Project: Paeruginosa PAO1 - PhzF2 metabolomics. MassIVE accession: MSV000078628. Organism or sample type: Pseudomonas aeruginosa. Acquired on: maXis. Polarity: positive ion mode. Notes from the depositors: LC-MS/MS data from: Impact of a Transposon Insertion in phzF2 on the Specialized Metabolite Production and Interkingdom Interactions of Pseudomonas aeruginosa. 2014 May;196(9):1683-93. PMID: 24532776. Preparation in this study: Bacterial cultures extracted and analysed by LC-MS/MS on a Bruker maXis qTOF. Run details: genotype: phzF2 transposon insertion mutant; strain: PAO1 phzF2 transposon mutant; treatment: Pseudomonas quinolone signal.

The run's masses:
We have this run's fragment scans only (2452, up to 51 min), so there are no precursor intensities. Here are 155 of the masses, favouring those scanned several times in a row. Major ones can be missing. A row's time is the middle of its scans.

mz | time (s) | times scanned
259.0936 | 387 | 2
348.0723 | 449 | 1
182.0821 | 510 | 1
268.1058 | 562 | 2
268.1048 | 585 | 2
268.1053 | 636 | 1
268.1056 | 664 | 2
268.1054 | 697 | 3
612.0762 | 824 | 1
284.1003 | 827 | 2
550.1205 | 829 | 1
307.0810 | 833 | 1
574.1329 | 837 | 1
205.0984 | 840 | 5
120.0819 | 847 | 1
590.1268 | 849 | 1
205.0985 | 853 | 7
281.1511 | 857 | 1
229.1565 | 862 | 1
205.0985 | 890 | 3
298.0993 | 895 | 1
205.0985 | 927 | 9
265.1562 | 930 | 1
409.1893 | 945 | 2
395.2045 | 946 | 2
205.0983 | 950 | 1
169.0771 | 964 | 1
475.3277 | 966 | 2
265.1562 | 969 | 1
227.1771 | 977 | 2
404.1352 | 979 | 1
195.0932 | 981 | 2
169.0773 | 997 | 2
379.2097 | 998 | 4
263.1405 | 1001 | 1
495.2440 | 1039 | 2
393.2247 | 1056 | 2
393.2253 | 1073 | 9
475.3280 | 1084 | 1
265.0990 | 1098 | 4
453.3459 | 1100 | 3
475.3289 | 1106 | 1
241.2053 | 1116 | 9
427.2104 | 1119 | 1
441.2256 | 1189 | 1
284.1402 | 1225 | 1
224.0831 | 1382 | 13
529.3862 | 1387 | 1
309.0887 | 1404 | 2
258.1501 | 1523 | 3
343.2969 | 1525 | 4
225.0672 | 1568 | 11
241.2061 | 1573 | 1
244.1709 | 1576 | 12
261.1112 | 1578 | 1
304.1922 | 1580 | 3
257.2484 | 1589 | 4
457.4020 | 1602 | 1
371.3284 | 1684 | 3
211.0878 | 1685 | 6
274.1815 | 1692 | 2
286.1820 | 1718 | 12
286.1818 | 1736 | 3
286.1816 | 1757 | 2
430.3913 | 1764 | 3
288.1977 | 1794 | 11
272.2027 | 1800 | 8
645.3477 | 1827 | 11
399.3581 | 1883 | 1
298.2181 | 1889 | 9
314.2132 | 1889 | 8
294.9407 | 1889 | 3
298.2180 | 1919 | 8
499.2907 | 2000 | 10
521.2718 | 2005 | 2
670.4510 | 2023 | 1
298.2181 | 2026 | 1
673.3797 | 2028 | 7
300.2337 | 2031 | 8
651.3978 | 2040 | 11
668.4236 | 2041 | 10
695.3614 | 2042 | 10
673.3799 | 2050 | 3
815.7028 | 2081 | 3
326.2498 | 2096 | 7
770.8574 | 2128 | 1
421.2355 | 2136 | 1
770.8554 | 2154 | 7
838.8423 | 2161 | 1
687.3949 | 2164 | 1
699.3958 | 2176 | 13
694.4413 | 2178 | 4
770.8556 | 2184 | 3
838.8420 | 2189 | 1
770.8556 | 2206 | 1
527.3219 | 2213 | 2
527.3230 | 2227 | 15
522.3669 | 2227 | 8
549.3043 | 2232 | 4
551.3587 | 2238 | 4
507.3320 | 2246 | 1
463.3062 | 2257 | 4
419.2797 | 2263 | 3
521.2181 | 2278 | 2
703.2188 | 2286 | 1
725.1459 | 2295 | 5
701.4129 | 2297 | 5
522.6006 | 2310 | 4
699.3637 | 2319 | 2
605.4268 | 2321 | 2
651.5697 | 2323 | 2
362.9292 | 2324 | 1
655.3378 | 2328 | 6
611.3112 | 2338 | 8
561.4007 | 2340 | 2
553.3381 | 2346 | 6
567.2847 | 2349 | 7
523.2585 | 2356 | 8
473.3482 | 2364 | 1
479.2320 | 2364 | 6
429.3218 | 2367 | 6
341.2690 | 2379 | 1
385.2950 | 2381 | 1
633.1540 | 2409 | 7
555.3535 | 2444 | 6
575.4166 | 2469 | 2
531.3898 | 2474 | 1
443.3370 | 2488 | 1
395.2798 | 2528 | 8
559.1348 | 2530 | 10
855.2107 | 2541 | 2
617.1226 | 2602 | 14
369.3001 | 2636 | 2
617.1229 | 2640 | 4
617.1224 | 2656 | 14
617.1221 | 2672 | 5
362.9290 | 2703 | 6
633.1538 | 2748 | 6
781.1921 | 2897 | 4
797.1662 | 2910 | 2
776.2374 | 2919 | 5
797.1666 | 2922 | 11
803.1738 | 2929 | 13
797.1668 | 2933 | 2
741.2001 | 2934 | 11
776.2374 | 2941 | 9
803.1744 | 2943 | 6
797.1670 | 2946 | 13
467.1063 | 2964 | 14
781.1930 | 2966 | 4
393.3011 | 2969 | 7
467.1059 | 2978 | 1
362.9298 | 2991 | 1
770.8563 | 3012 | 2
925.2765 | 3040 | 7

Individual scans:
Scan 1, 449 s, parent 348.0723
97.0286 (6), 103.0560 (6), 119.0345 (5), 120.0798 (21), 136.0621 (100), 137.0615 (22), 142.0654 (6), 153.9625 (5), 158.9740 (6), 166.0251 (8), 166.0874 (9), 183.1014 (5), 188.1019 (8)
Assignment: Likely 3'-AMP, Nc1ncnc2c1ncn2C1OC(CO)C(OP(=O)(O)O)C1O or a close isomer (C10H14N5O7P, [M+H]+). Likely class: Purine nucleotides.
Annotated peaks: m/z 97.0286 C5H5O2+; m/z 120.0798 C8H10N+; m/z 136.0621 C5H6N5+; m/z 166.0251 C6H4N3O3+; m/z 188.1019 C7H14N3O3+

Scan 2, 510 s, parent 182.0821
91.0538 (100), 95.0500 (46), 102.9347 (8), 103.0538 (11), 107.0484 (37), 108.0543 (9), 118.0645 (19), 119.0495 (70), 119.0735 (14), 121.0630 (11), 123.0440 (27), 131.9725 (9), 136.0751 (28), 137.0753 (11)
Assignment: Tentative: Tyrosine (C9H11NO3, [M+H]+), NC(Cc1ccc(O)cc1)C(=O)O, or a close isomer. Compound class: Organic acids and derivatives / Carboxylic acids and derivatives.
Annotated peaks: m/z 91.0538 C7H7+ (loss of C2H5NO3); m/z 95.0500 C6H7O+ (loss of C3H5NO2); m/z 103.0538 C8H7+ (loss of CH5NO3); m/z 107.0484 C7H7O+ (loss of C2H5NO2); m/z 118.0645 C8H8N+ (loss of CH2O2 + H2O); m/z 119.0495 C8H7O+ (loss of CH5NO2); m/z 123.0440 C7H7O2+ (loss of C2H5NO); m/z 136.0751 C8H10NO+ (loss of CH2O2)

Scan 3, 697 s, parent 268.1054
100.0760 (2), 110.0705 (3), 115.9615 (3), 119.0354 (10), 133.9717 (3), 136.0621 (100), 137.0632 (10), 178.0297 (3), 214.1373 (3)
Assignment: [M+H]+ of C10H13N5O4, probably Adenosine, Nc1ncnc2c1ncn2C1OC(CO)C(O)C1O. Likely class: Purine nucleosides.
Annotated peaks: m/z 119.0354 C5H3N4+; m/z 136.0621 C5H6N5+ protonated adenine
Structure candidates for C10H13N5O4 [M+H]+, most likely first: Adenosine, Nc1ncnc2c1ncn2C1OC(CO)C(O)C1O (0.89); none of these (0.11)

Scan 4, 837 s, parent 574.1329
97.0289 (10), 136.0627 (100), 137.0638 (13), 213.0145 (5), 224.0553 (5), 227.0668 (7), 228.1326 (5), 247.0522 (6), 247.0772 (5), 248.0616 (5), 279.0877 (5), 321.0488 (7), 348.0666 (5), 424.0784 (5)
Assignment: Tentatively Nc1ncnc2c1ncn2C1OC(CO)C(OP(=O)(O)OCC2OC(n3ccc(=O)[nH]c3=O)C(O)C2O)C1O or a related isomer (C19H24N7O12P, [M+H]+).
Annotated peaks: m/z 97.0289 C5H5O2+; m/z 213.0145 C7H5N2O6+
Structure candidates for C19H24N7O12P [M+H]+, most likely first: Nc1ncnc2c1ncn2C1OC(CO)C(OP(=O)(O)OCC2OC(n3ccc(=O)[nH]c3=O)C(O)C2O)C1O (0.23); Uridylyladenosine, Nc1ncnc2c1ncn2C1OC(COP(=O)(O)OC2C(CO)OC(n3ccc(=O)[nH]c3=O)C2O)C(O)C1O (0.16); Nc1ncnc2c1ncn2C1OC(COP(=O)(O)OC2C(O)C(CO)OC2n2ccc(O)nc2=O)C(O)C1O (0.10); Nc1ncnc2c1ncn2C1OC(CO)C(O)C1OP(=O)(O)OCC1OC(n2ccc(=O)[nH]c2=O)C(O)C1O (0.05); Nc1ncnc2c1ncn2C1OC(CC(OP(=O)(O)O)C2OC(n3ccc(=O)[nH]c3=O)C(O)C2O)C(O)C1O (0.04); none of these (0.42)

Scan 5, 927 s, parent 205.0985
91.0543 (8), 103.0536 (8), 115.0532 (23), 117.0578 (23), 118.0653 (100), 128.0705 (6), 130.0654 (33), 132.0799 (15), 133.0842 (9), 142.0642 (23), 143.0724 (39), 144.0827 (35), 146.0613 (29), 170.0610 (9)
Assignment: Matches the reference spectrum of Tryptophan. Formula C11H12N2O2, ion [M+H]+, structure NC(Cc1c[nH]c2ccccc12)C(=O)O. Class: Organoheterocyclic compounds > Indoles and derivatives.
Annotated peaks: m/z 91.0543 C7H7+; m/z 103.0536 C8H7+; m/z 115.0532 C9H7+ (loss of C2H6N2O2); m/z 117.0578 C8H7N+•; m/z 118.0653 C8H8N+ (*c1c[nH]c2ccccc12); m/z 130.0654 C9H8N+ indolylmethyl (quinolinium); m/z 132.0799 C9H10N+ (*Cc1c[nH]c2ccccc12); m/z 142.0642 C10H8N+ (loss of CH5NO2); m/z 143.0724 C10H9N+•; m/z 170.0610 C11H8NO+ (loss of H2O + NH3)

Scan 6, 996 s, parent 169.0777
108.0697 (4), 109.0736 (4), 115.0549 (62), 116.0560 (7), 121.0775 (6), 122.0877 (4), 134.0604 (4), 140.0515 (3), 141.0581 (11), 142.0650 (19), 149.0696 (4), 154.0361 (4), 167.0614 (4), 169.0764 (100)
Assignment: Tentatively Norharman, c1ccc2c(c1)[nH]c1cnccc12 or a related isomer (C11H8N2, [M+H]+). Likely class: Indoles and derivatives. This scan alone may not settle the call.
Annotated peaks: m/z 115.0549 C9H7+ (loss of C2H2N2); m/z 141.0581 C10H7N+•; m/z 142.0650 C10H8N+ (loss of HCN); m/z 169.0764 precursor
Structure candidates for C11H8N2 [M+H]+, most likely first: Norharman, c1ccc2c(c1)[nH]c1cnccc12 (0.21); Carboline, c1ccc2c(c1)[nH]c1ncccc12 (0.11); none of these (0.68)

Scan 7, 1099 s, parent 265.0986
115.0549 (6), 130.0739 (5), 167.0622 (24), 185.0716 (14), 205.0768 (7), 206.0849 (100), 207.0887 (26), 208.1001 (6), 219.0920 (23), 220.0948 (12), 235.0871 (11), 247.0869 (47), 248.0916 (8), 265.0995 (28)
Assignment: [M+H]+ of C16H12N2O2, probably Perlolyrine, OCc1ccc(-c2nccc3c2[nH]c2ccccc23)o1.
Annotated peaks: m/z 115.0549 C9H7+; m/z 185.0716 C11H9N2O+ (loss of C5H4O); m/z 205.0768 C14H9N2+ (loss of C2H4O2); m/z 206.0849 C14H10N2+•; m/z 219.0920 C15H11N2+ (loss of CH2O2); m/z 235.0871 C15H11N2O+ (loss of CH2O); m/z 247.0869 C16H11N2O+ (loss of H2O); m/z 265.0995 precursor
Structure candidates for C16H12N2O2 [M+H]+, most likely first: Perlolyrine, OCc1ccc(-c2nccc3c2[nH]c2ccccc23)o1 (0.72); none of these (0.28)

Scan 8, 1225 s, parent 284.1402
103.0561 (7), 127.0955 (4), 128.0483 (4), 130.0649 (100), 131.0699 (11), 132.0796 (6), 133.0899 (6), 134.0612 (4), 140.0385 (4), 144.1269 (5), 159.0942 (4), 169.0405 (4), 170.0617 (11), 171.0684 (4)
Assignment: cyclo(L-Trp-L-Pro), O=C1NC(Cc2c[nH]c3ccccc23)C(=O)N2CCCC12 or a close isomer (C16H17N3O2, [M+H]+). Likely class: Carboxylic acids and derivatives. This scan alone may not settle the call.
Annotated peaks: m/z 130.0649 C9H8N+

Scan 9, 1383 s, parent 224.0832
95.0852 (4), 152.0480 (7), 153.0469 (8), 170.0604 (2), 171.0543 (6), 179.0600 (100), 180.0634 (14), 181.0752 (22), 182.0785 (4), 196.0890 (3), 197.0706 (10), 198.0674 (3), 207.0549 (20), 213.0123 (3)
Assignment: Formula C13H9N3O, ion [M+H]+. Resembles phenazine-1-carboxamide (NC(=O)c1cccc2nc3ccccc3nc12) but not peak for peak; possibly an isomer. Class: Diazanaphthalenes.
Annotated peaks: m/z 170.0604 C11H8NO+ (loss of C2H2N2); m/z 171.0543 C10H7N2O+ (loss of C3H3N); m/z 179.0600 C12H7N2+ (loss of CH3NO); m/z 197.0706 C12H9N2O+ (loss of HCN); m/z 207.0549 C13H7N2O+ (loss of NH3)

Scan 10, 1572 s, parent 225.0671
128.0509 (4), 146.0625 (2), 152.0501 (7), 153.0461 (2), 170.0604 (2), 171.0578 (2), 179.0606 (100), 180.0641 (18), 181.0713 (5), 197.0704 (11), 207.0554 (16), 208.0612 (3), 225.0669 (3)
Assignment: [M+H]+ of phenazine-1-carboxylic acid (C13H8N2O2); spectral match. O=C(O)c1cccc2nc3ccccc3nc12. Belongs to Organoheterocyclic compounds / Diazanaphthalenes.
Annotated peaks: m/z 152.0501 C11H6N+ (loss of C2H3NO2); m/z 170.0604 C11H8NO+ (loss of C2HNO); m/z 179.0606 C12H7N2+ (loss of CH2O2); m/z 197.0704 C12H9N2O+ (loss of CO); m/z 207.0554 C13H7N2O+ (loss of H2O); m/z 225.0669 precursor

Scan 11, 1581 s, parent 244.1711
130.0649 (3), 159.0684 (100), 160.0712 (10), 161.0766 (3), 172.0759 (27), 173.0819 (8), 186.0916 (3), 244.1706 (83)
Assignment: [M+H]+ of C16H21NO: HHQ, CCCCCCCc1cc(=O)c2ccccc2[nH]1. Likely class: Quinolines and derivatives.
Annotated peaks: m/z 159.0684 C10H9NO+•; m/z 172.0759 C11H10NO+ (*CCc1cc(=O)c2ccccc2[nH]1); m/z 244.1706 precursor
Structure candidates for C16H21NO [M+H]+, most likely first: HHQ, CCCCCCCc1cc(=O)c2ccccc2[nH]1 (1.00); none of these (0.00)

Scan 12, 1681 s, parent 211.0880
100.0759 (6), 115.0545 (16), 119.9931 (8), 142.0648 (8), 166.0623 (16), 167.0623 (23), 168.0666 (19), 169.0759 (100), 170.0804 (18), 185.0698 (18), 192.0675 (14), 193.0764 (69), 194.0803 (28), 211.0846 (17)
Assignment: [M+H]+ of C13H10N2O. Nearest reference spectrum 1-acetyl beta carboline, CC(=O)c1nccc2c1[nH]c1ccccc12; the fit is partial, so an isomer is as likely. Compound class: Alkaloids and derivatives > Harmala alkaloids.
Annotated peaks: m/z 169.0759 C11H9N2+ (loss of C2H2O); m/z 185.0698 C11H9N2O+ (loss of C2H2); m/z 192.0675 C13H8N2+•; m/z 193.0764 C13H9N2+ (loss of H2O); m/z 211.0846 precursor

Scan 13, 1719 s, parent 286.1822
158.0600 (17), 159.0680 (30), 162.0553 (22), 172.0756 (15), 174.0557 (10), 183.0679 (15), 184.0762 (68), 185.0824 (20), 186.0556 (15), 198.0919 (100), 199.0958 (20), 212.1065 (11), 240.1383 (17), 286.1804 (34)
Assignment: [M+H]+ of C18H23NO2; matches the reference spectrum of CCCCCC=CCc1c(C)c(O)c2ccccc2[n+]1[O-].
Annotated peaks: m/z 158.0600 C10H8NO+; m/z 159.0680 C10H9NO+•; m/z 162.0553 C9H8NO2+; m/z 172.0756 C11H10NO+; m/z 174.0557 C10H8NO2+ (*c1c(C)c(O)c2ccccc2[n+]1[O-]); m/z 183.0679 C12H9NO+•; m/z 184.0762 C12H10NO+; m/z 186.0556 C11H8NO2+; m/z 198.0919 C13H12NO+ (loss of C5H12O); m/z 212.1065 C14H14NO+ (loss of C4H10O); m/z 240.1383 C16H18NO+ (loss of C2H6O); m/z 286.1804 precursor

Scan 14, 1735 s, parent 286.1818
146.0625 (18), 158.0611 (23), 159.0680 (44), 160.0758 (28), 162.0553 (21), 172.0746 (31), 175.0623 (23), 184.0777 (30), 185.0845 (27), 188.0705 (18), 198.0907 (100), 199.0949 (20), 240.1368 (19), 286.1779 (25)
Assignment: Tentatively 1-hydroxy-2-(non-1-en-1-yl)quinolin-4-one, CCCCCCCC=Cc1cc(=O)c2ccccc2n1O (C18H23NO2, [M+H]+). Likely class: Quinolines and derivatives.
Annotated peaks: m/z 159.0680 C10H9NO+•; m/z 160.0758 C10H10NO+; m/z 162.0553 C9H8NO2+; m/z 175.0623 C10H9NO2+•; m/z 185.0845 C12H11NO+•; m/z 188.0705 C11H10NO2+ (loss of C7H14); m/z 198.0907 C13H12NO+ (loss of C5H12O); m/z 240.1368 C16H18NO+ (loss of C2H6O); m/z 286.1779 precursor
Structure candidates for C18H23NO2 [M+H]+, most likely first: 1-hydroxy-2-(non-1-en-1-yl)quinolin-4-one, CCCCCCCC=Cc1cc(=O)c2ccccc2n1O (0.57); CCCCCC=CCc1c(C)c(O)c2ccccc2[n+]1[O-] (0.17); none of these (0.26)

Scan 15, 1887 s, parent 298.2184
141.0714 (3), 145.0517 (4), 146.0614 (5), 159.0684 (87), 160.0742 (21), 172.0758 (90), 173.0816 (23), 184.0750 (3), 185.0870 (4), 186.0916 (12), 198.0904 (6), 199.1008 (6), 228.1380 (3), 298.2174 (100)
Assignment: Tentatively CCCCCCCCC=CCc1cc(=O)c2ccccc2[nH]1 or a related isomer (C20H27NO, [M+H]+). Likely class: Quinolines and derivatives.
Annotated peaks: m/z 159.0684 C10H9NO+•; m/z 172.0758 C11H10NO+; m/z 186.0916 C12H12NO+; m/z 198.0904 C13H12NO+; m/z 298.2174 precursor

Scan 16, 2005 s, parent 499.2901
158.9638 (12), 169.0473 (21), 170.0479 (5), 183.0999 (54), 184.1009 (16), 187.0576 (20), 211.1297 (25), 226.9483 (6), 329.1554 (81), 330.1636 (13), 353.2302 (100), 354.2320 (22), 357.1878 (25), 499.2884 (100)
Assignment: Tentatively CCCCCCCC(CC(=O)O)OC(=O)CC(CCCCC)OC1OC(C)C(O)C(O)C1O or a related isomer (C24H44O9, [M+Na]+). Likely class: Fatty Acyls.
Annotated peaks: m/z 169.0473 C6H10NaO4+; m/z 183.0999 C8H16NaO3+; m/z 187.0576 C6H12NaO5+; m/z 211.1297 C10H20NaO3+; m/z 329.1554 C14H26NaO7+; m/z 353.2302 C18H34NaO5+; m/z 357.1878 C16H30NaO7+; m/z 499.2884 precursor
Structure candidates for C24H44O9 [M+Na]+, most likely first: CCCCCCCC(CC(=O)O)OC(=O)CC(CCCCC)OC1OC(C)C(O)C(O)C1O (0.14); CCCCCCCC(CC(=O)OC(CCCCC)CC(=O)O)OC1OC(C)C(O)C(O)C1O (in silico) (0.05); none of these (0.81)

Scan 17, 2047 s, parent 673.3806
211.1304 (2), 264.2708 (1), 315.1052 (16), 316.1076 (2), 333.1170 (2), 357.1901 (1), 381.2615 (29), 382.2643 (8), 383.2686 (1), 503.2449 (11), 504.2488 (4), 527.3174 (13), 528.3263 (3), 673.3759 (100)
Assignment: Tentatively Rha-Rha-C10-C10, CCCCCCCC(CC(=O)O)OC(=O)CC(CCCCCCC)OC1OC(C)C(O)C(O)C1OC1OC(C)C(O)C(O)C1O or a related isomer (C32H58O13, [M+Na]+). Likely class: Fatty Acyls.
Annotated peaks: m/z 211.1304 C10H20NaO3+; m/z 315.1052 C12H20NaO8+; m/z 503.2449 C22H40NaO11+; m/z 527.3174 C26H48NaO9+; m/z 673.3759 precursor

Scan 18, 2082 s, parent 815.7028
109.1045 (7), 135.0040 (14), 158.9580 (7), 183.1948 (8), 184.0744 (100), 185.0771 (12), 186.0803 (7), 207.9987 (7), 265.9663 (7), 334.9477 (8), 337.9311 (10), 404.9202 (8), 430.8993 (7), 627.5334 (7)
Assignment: Lipid: SM 42:1;O2 (C47H95N2O6P, [M+H]+).

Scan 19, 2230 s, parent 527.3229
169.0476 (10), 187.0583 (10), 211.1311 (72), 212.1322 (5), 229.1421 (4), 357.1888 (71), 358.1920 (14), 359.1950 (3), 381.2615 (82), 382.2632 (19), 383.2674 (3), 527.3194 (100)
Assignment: Likely Rha-C10-C10, CCCCCCCC(CC(=O)O)OC(=O)CC(CCCCCCC)OC1OC(C)C(O)C(O)C1O or a close isomer (C26H48O9, [M+Na]+). Likely class: Fatty Acyls.
Annotated peaks: m/z 169.0476 C6H10NaO4+; m/z 187.0583 C6H12NaO5+; m/z 211.1311 C10H20NaO3+; m/z 381.2615 C20H38NaO5+; m/z 527.3194 precursor

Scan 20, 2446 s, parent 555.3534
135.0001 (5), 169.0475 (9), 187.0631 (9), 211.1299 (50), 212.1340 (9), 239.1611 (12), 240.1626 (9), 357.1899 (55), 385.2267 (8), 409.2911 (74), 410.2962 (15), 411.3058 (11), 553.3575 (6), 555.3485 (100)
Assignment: Tentatively CCCCCCCCCC(CC(=O)O)OC(=O)CC(CCCCCCC)OC1OC(C)C(O)C(O)C1O or a related isomer (C28H52O9, [M+Na]+). Likely class: Fatty Acyls.
Annotated peaks: m/z 169.0475 C6H10NaO4+; m/z 211.1299 C10H20NaO3+; m/z 239.1611 C12H24NaO3+; m/z 409.2911 C22H42NaO5+; m/z 411.3058 C22H44NaO5+; m/z 555.3485 precursor
Structure candidates for C28H52O9 [M+Na]+, most likely first: CCCCCCCCCC(CC(=O)O)OC(=O)CC(CCCCCCC)OC1OC(C)C(O)C(O)C1O (0.40); CCCCCCCCCC(CC(=O)OC(CCCCCCC)CC(=O)O)OC1OC(C)C(O)C(O)C1O (0.15); none of these (0.45)

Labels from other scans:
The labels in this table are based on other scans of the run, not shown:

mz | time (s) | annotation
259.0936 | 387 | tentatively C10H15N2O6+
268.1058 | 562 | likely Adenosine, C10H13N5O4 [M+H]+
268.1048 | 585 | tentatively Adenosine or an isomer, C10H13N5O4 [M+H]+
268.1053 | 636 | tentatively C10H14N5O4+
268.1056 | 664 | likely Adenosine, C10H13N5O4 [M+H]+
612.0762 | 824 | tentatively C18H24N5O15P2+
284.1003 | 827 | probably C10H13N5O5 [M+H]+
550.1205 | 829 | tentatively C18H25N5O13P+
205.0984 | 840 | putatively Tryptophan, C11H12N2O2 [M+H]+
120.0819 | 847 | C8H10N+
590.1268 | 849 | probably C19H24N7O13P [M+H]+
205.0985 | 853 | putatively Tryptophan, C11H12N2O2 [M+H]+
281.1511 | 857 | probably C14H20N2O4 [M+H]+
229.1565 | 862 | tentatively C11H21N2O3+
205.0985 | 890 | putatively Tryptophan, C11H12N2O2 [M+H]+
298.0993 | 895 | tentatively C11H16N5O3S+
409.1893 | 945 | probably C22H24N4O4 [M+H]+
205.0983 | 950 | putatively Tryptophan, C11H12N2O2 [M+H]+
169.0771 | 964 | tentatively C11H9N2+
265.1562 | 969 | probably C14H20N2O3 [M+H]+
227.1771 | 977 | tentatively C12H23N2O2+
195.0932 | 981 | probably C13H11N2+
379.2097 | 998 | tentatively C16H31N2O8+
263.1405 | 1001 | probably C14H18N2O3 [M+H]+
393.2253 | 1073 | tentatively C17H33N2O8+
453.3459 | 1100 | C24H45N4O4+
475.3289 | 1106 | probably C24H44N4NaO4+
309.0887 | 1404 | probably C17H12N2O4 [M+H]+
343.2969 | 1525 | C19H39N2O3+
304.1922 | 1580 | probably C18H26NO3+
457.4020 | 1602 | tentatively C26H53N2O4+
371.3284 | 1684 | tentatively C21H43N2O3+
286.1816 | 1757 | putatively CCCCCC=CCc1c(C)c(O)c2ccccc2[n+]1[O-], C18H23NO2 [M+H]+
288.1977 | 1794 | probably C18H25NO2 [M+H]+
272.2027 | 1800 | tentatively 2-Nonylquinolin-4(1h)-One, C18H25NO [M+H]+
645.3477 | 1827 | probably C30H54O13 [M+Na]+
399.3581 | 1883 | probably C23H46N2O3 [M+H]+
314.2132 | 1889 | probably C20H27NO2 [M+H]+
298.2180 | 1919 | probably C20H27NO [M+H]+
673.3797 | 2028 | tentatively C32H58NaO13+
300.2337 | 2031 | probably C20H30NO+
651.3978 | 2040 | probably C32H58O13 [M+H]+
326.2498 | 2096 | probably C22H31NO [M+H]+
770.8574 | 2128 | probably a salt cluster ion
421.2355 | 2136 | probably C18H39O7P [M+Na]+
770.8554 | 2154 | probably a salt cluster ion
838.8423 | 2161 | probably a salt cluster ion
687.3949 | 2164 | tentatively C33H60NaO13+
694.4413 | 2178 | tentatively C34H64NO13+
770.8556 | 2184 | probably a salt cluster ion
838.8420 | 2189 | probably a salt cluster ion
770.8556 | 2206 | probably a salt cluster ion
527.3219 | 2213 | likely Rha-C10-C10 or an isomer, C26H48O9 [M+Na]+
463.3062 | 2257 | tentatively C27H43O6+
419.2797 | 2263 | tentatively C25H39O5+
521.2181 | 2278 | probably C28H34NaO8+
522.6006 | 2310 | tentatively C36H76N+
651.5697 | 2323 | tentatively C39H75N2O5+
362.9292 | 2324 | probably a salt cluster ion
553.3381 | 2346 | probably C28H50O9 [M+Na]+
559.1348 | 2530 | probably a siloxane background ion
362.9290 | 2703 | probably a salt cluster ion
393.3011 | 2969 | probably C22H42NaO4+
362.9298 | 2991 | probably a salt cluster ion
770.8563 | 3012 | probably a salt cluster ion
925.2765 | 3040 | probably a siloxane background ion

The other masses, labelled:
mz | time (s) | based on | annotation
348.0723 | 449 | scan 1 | likely 3'-AMP or an isomer, C10H14N5O7P [M+H]+
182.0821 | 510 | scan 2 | tentatively Tyrosine or an isomer, C9H11NO3 [M+H]+
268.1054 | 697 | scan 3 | likely Adenosine, C10H13N5O4 [M+H]+
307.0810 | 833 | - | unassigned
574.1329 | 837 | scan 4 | tentatively Nc1ncnc2c1ncn2C1OC(CO)C(OP(=O)(O)OCC2OC(n3ccc(=O)[nH]c3=O)C(O)C2O)C1O or an isomer, C19H24N7O12P [M+H]+
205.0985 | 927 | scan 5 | putatively Tryptophan, C11H12N2O2 [M+H]+
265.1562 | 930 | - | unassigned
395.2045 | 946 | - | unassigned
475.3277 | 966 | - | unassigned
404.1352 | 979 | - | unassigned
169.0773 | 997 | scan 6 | tentatively Norharman or an isomer, C11H8N2 [M+H]+
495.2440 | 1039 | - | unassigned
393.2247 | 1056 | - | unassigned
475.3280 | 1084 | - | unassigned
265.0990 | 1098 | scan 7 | likely Perlolyrine, C16H12N2O2 [M+H]+
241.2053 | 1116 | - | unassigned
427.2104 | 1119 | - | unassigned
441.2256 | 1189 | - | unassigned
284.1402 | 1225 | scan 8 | likely cyclo(L-Trp-L-Pro) or an isomer, C16H17N3O2 [M+H]+
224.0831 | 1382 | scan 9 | tentatively phenazine-1-carboxamide or an isomer, C13H9N3O [M+H]+
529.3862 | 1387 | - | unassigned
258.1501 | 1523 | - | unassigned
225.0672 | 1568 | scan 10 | putatively phenazine-1-carboxylic acid, C13H8N2O2 [M+H]+
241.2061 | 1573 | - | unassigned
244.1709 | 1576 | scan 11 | HHQ, C16H21NO [M+H]+
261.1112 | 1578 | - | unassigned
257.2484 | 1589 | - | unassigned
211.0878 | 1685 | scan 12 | tentatively 1-acetyl beta carboline or an isomer, C13H10N2O [M+H]+
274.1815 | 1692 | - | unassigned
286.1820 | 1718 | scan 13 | putatively CCCCCC=CCc1c(C)c(O)c2ccccc2[n+]1[O-], C18H23NO2 [M+H]+
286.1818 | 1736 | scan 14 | tentatively 1-hydroxy-2-(non-1-en-1-yl)quinolin-4-one, C18H23NO2 [M+H]+
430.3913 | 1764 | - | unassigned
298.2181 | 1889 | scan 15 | tentatively CCCCCCCCC=CCc1cc(=O)c2ccccc2[nH]1 or an isomer, C20H27NO [M+H]+
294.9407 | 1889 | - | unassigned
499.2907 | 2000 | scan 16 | tentatively CCCCCCCC(CC(=O)O)OC(=O)CC(CCCCC)OC1OC(C)C(O)C(O)C1O or an isomer, C24H44O9 [M+Na]+
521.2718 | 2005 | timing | probably [M+2Na-H]+ of the molecule that gives 499.2907 (C24H44O9)
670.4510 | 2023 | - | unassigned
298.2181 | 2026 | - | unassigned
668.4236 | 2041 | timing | probably [M+NH4]+ of the molecule that gives 651.3978 (C32H58O13)
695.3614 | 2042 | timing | probably [M+2Na-H]+ of the molecule that gives 651.3978 (C32H58O13)
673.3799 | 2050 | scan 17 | tentatively Rha-Rha-C10-C10 or an isomer, C32H58O13 [M+Na]+
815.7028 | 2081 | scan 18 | SM 42:1;O2, C47H95N2O6P [M+H]+
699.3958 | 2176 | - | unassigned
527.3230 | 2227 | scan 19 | likely Rha-C10-C10 or an isomer, C26H48O9 [M+Na]+
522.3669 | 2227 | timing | probably [M+NH4]+ of the molecule that gives 527.3230 (likely Rha-C10-C10 or an isomer)
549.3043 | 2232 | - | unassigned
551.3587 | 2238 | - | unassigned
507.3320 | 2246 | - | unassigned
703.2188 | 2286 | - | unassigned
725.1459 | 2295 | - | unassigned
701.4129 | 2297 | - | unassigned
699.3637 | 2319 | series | likely a PEG-type polymer or detergent, in a series with steps of C2H4O
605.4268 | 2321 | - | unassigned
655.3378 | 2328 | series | likely a PEG-type polymer or detergent, in a series with steps of C2H4O
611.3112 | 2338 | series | likely a PEG-type polymer or detergent, in a series with steps of C2H4O
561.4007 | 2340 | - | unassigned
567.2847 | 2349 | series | likely a PEG-type polymer or detergent, in a series with steps of C2H4O
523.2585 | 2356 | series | likely a PEG-type polymer or detergent, in a series with steps of C2H4O
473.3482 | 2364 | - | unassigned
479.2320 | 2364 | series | likely a PEG-type polymer or detergent, in a series with steps of C2H4O
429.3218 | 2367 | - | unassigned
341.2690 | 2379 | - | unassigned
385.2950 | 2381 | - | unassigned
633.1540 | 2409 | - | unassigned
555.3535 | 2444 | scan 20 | tentatively CCCCCCCCCC(CC(=O)O)OC(=O)CC(CCCCCCC)OC1OC(C)C(O)C(O)C1O or an isomer, C28H52O9 [M+Na]+
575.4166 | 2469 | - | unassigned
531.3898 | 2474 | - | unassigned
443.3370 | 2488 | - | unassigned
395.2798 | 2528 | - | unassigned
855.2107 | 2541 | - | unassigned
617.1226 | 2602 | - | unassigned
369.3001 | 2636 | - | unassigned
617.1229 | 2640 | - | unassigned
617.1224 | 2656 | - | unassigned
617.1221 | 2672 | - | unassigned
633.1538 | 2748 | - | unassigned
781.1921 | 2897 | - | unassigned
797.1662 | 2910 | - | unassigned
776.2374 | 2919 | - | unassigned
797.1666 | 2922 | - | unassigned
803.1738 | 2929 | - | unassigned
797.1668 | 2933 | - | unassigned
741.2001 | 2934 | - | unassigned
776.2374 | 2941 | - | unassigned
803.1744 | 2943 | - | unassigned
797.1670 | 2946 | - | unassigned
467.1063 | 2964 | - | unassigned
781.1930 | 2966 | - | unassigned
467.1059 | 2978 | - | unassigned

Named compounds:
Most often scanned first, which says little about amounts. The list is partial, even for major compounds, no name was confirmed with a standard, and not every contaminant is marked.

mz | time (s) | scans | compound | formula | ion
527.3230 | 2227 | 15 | likely Rha-C10-C10 or an isomer | C26H48O9 | [M+Na]+
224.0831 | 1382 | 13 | tentatively phenazine-1-carboxamide or an isomer | C13H9N3O | [M+H]+
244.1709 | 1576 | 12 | HHQ | C16H21NO | [M+H]+
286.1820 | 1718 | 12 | putatively CCCCCC=CCc1c(C)c(O)c2ccccc2[n+]1[O-] | C18H23NO2 | [M+H]+
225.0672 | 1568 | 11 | putatively phenazine-1-carboxylic acid | C13H8N2O2 | [M+H]+
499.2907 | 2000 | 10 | tentatively CCCCCCCC(CC(=O)O)OC(=O)CC(CCCCC)OC1OC(C)C(O)C(O)C1O or an isomer | C24H44O9 | [M+Na]+
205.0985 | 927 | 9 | putatively Tryptophan | C11H12N2O2 | [M+H]+
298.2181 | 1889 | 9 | tentatively CCCCCCCCC=CCc1cc(=O)c2ccccc2[nH]1 or an isomer | C20H27NO | [M+H]+
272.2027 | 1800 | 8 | tentatively 2-Nonylquinolin-4(1h)-One | C18H25NO | [M+H]+
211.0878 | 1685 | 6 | tentatively 1-acetyl beta carboline or an isomer | C13H10N2O | [M+H]+
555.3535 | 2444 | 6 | tentatively CCCCCCCCCC(CC(=O)O)OC(=O)CC(CCCCCCC)OC1OC(C)C(O)C(O)C1O or an isomer | C28H52O9 | [M+Na]+
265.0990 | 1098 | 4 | likely Perlolyrine | C16H12N2O2 | [M+H]+
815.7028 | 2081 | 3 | SM 42:1;O2 | C47H95N2O6P | [M+H]+
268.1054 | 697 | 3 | likely Adenosine | C10H13N5O4 | [M+H]+
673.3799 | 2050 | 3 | tentatively Rha-Rha-C10-C10 or an isomer | C32H58O13 | [M+Na]+
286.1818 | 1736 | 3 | tentatively 1-hydroxy-2-(non-1-en-1-yl)quinolin-4-one | C18H23NO2 | [M+H]+
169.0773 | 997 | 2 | tentatively Norharman or an isomer | C11H8N2 | [M+H]+
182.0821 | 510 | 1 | tentatively Tyrosine or an isomer | C9H11NO3 | [M+H]+
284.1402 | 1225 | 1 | likely cyclo(L-Trp-L-Pro) or an isomer | C16H17N3O2 | [M+H]+
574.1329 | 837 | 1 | tentatively Nc1ncnc2c1ncn2C1OC(CO)C(OP(=O)(O)OCC2OC(n3ccc(=O)[nH]c3=O)C(O)C2O)C1O or an isomer | C19H24N7O12P | [M+H]+
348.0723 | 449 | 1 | likely 3'-AMP or an isomer | C10H14N5O7P | [M+H]+